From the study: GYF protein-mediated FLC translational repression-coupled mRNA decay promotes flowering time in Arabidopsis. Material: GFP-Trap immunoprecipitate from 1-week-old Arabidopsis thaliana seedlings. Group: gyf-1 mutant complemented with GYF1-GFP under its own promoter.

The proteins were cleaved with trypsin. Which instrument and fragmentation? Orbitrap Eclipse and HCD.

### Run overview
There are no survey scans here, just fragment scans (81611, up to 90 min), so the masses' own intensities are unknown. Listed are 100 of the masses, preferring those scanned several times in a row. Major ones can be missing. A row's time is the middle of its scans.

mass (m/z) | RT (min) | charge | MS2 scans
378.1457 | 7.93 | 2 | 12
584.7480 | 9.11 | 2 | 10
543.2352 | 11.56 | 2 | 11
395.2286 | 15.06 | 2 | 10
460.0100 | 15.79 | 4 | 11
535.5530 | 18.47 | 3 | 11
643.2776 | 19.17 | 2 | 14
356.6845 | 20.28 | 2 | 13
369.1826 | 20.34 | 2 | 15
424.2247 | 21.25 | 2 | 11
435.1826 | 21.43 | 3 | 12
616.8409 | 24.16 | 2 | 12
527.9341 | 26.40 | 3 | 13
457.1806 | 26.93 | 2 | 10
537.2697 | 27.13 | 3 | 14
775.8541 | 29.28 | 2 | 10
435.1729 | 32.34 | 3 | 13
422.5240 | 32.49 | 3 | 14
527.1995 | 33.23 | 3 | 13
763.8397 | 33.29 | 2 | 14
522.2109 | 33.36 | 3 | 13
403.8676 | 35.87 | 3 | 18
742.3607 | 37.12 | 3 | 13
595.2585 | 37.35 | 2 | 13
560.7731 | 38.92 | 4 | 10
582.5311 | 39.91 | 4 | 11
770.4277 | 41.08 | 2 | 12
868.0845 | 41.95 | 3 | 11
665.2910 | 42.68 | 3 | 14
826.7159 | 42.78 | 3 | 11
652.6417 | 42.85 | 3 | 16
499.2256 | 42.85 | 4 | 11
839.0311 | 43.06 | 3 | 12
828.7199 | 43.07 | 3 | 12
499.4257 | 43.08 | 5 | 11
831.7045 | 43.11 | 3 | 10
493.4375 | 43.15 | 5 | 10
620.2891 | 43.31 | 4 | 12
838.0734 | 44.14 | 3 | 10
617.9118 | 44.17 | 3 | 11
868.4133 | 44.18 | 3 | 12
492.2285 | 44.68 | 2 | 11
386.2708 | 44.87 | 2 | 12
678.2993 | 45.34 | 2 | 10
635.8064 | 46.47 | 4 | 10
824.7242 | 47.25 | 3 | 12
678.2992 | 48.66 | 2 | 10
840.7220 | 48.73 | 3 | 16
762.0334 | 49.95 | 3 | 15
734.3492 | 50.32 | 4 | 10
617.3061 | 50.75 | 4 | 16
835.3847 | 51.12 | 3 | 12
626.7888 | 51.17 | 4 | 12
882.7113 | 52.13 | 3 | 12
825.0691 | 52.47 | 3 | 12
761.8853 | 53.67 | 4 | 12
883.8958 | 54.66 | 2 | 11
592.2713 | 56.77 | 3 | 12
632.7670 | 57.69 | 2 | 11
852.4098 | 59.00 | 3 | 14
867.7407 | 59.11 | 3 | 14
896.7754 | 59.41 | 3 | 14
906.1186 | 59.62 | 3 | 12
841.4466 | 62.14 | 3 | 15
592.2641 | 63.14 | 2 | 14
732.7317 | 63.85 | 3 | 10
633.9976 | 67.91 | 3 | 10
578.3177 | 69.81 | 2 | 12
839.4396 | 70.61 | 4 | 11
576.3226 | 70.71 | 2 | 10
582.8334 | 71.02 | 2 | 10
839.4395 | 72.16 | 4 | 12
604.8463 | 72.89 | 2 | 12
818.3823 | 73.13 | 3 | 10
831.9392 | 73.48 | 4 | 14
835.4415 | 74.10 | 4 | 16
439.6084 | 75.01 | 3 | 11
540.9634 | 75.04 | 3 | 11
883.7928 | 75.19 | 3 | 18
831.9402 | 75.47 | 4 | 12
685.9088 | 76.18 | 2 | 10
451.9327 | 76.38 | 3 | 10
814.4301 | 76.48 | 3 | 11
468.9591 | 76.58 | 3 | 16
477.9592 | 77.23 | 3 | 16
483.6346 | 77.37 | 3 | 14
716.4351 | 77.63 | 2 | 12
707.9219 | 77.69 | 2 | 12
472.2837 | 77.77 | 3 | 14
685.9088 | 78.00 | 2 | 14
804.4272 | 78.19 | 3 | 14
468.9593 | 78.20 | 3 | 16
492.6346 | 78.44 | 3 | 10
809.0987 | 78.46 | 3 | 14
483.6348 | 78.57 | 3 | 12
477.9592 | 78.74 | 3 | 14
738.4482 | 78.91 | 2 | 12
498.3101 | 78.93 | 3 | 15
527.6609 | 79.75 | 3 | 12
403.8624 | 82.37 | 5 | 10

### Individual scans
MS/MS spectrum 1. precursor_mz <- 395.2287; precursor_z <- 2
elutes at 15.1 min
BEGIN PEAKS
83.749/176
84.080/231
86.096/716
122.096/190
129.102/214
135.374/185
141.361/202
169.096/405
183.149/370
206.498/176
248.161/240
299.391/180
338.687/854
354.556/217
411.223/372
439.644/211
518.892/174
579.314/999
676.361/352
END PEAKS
Ion assignments:
| m/z | ion |
|---|---|
| 248.161 | y(2) |
| 411.223 | y(3) |
| 579.314 | y(5) |
| 676.361 | y(6) |
| 338.687 | y(6)^2+ |
| 129.102 | y(1)-18 |
| 183.149 | a(2) |
| 169.096 | internal PA |
| 84.080 | K-17 immonium |
| 86.096 | L/I immonium |
Potential peptides: {"IPPAYTK": 0.95}
Protein: Ribulose bisphosphate carboxylase large chain (rbcL, O03042)

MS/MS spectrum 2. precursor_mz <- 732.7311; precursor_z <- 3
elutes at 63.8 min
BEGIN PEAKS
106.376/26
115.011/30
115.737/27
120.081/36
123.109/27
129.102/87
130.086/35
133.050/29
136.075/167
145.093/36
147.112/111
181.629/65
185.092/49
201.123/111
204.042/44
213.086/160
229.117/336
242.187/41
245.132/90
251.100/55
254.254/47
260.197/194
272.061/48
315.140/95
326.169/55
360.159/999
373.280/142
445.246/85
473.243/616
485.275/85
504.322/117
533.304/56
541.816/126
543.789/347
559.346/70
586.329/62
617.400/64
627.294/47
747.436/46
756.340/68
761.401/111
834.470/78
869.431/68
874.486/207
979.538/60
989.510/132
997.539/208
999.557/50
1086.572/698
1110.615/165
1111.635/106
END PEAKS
Ion assignments:
| m/z | ion |
|---|---|
| 147.112 | y(1) |
| 559.346 | y(5) |
| 761.401 | y(7) |
| 874.486 | y(8) |
| 989.510 | y(9) |
| 1086.572 | y(10) |
| 543.789 | y(10)^2+ |
| 129.102 | b(2)^2+ |
| 533.304 | b(4) |
| 747.436 | b(6) |
| 834.470 | b(7) |
| 997.539 | b(8) |
| 1110.615 | b(9) |
| 130.086 | y(1)-17 |
| 201.123 | y(2)-17 |
| 185.092 | internal PD-28 |
| 213.086 | internal PD |
| 229.117 | internal DL |
| 251.100 | internal SY |
| 326.169 | internal LPD |
| 627.294 | internal PDLSDV |
| 120.081 | F immonium |
| 136.075 | Y immonium |
Potential peptides: {"KKFETLSYLPDLSDVELAK": 0.99}
Protein: Ribulose bisphosphate carboxylase small subunit 2B, chloroplastic (RBCS-2B, P10797) (or a close relative)

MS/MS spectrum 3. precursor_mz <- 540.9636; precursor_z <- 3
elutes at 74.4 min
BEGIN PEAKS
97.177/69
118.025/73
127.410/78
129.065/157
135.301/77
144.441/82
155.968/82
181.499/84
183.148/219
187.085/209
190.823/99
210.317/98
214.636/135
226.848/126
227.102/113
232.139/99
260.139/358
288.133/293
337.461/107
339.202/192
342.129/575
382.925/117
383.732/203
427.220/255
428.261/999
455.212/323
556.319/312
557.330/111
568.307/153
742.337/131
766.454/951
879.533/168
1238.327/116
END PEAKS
Ion assignments:
| m/z | ion |
|---|---|
| 232.139 | y(2) |
| 428.261 | y(4) |
| 214.636 | y(4)^2+ |
| 556.319 | y(5) |
| 766.454 | y(7) |
| 383.732 | y(7)^2+ |
| 879.533 | y(8) |
| 288.133 | b(2) |
| 742.337 | b(6) |
| 260.139 | a(2) |
| 227.102 | internal PE |
| 339.202 | internal PLQ |
| 342.129 | internal PED |
| 455.212 | internal PEDI |
Potential peptides: {"TWPEDILPLQPVGR": 0.90}
Protein: Catalase-2 (CAT2, P25819)

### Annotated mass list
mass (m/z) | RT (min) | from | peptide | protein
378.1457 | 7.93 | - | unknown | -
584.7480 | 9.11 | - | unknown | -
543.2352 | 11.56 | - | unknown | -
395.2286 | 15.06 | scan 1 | IPPAYTK | rbcL
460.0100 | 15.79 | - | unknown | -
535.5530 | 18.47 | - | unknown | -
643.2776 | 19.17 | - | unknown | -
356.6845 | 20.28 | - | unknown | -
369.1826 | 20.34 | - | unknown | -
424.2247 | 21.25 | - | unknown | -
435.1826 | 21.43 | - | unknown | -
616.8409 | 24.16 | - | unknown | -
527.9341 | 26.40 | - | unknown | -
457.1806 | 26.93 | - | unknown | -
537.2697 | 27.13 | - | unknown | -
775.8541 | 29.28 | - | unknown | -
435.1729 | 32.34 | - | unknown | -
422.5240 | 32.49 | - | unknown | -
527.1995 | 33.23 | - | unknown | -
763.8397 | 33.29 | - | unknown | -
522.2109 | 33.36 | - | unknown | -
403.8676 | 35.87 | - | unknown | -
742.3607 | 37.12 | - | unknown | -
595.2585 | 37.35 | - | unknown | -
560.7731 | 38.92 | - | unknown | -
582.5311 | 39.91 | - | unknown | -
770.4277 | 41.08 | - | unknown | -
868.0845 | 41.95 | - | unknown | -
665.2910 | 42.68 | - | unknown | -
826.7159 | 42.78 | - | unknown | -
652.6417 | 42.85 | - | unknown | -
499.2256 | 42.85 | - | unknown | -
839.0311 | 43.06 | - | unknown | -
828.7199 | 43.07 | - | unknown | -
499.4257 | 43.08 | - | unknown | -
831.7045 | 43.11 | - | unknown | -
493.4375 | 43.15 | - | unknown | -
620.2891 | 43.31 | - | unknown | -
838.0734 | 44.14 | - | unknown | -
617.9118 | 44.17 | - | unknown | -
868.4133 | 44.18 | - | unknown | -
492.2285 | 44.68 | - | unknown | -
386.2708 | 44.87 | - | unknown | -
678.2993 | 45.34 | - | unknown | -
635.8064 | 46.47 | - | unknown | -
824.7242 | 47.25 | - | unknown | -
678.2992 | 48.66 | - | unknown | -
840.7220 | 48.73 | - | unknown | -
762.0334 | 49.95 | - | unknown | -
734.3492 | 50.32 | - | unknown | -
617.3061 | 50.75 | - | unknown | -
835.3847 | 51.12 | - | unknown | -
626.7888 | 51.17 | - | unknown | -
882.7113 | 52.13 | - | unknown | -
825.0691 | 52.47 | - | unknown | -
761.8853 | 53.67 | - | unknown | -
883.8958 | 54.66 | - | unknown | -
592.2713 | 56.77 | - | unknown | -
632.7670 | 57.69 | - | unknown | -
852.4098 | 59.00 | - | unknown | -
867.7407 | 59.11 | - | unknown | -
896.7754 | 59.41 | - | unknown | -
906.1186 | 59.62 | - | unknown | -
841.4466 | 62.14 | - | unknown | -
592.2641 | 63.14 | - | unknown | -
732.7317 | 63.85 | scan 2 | KKFETLSYLPDLSDVELAK | RBCS-2B (or a close relative)
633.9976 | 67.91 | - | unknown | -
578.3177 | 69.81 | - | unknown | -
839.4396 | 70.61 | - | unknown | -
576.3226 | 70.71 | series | probably a PEG-type polymer or detergent, in a series with steps of C2H4O | -
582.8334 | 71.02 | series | probably a PEG-type polymer or detergent, in a series with steps of C2H4O | -
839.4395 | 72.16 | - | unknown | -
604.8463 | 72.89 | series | probably a PEG-type polymer or detergent, in a series with steps of C2H4O | -
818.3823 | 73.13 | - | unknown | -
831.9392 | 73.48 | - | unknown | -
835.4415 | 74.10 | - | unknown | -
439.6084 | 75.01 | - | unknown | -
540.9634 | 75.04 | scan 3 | TWPEDILPLQPVGR | CAT2
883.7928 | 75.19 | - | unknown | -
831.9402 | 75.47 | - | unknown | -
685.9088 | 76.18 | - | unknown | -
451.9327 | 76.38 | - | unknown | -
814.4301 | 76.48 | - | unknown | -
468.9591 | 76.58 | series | probably a PEG-type polymer or detergent, in a series with steps of C2H4O | -
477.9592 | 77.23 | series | probably a PEG-type polymer or detergent, in a series with steps of C2H4O | -
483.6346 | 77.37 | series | probably a PEG-type polymer or detergent, in a series with steps of C2H4O | -
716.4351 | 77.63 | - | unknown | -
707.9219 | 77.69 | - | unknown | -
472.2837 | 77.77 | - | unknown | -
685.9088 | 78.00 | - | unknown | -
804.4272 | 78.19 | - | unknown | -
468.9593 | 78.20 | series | probably a PEG-type polymer or detergent, in a series with steps of C2H4O | -
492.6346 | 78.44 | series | probably a PEG-type polymer or detergent, in a series with steps of C2H4O | -
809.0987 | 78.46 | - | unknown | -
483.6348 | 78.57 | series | probably a PEG-type polymer or detergent, in a series with steps of C2H4O | -
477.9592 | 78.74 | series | probably a PEG-type polymer or detergent, in a series with steps of C2H4O | -
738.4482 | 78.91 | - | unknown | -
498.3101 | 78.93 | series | probably a PEG-type polymer or detergent, in a series with steps of C2H4O | -
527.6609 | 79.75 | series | probably a PEG-type polymer or detergent, in a series with steps of C2H4O | -
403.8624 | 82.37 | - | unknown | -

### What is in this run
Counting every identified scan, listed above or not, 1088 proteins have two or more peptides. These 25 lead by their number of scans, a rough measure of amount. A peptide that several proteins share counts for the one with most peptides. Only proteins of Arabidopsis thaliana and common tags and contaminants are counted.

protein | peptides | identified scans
GYF domain-containing protein (At1g24300, F4I982) | 59 | 215
Trypsin (P00761, Sus scrofa), a common contaminant | 17 | 110
Glyceraldehyde-3-phosphate dehydrogenase GAPC2, cytosolic (GAPC2, Q9FX54) | 27 | 88
ATP synthase subunit beta-1, mitochondrial (At5g08670, P83483) (or a close relative) | 20 | 82
S-adenosylmethionine synthase 3 (METK3, Q9SJL8) | 24 | 79
Glycolate oxidase 1 (GLO1, Q9LRR9) | 21 | 76
L-ascorbate peroxidase 1, cytosolic (APX1, Q05431) | 16 | 72
Keratin, type II cytoskeletal 1 (KRT1, P04264, Homo sapiens), a common contaminant | 25 | 63
Ribulose bisphosphate carboxylase large chain (rbcL, O03042) | 21 | 60
Elongation factor 2 (LOS1, Q9ASR1) | 28 | 56
Elongation factor 1-alpha 1 (A1, P0DH99) | 16 | 54
Phosphoglycerate kinase 1, chloroplastic (PGK1, Q9LD57) | 14 | 54
ATP synthase subunit alpha, chloroplastic (atpA, P56757) | 18 | 52
Heat shock 70 kDa protein 3 (HSP70-3, O65719) | 18 | 52
Glycine dehydrogenase (decarboxylating) 1, mitochondrial (GLDP1, Q94B78) | 21 | 50
Catalase-3 (CAT3, Q42547) | 19 | 50
Fructose-bisphosphate aldolase 8, cytosolic (FBA8, Q9LF98) | 16 | 50
ATP synthase subunit beta, chloroplastic (atpB, P19366) | 15 | 48
Glyceraldehyde-3-phosphate dehydrogenase GAPB, chloroplastic (GAPB, P25857) | 17 | 46
Clathrin heavy chain 2 (CHC2, Q0WLB5) | 21 | 44
5-methyltetrahydropteroyltriglutamate--homocysteine methyltransferase 1 (MS1, O50008) | 18 | 44
Tubulin beta-9 chain (TUBB9, P29517) | 15 | 44
Geranylgeranyl diphosphate reductase, chloroplastic (CHLP, Q9CA67) | 15 | 43
Ribulose bisphosphate carboxylase/oxygenase activase, chloroplastic (RCA, P10896) | 15 | 42
Catalase-2 (CAT2, P25819) | 10 | 42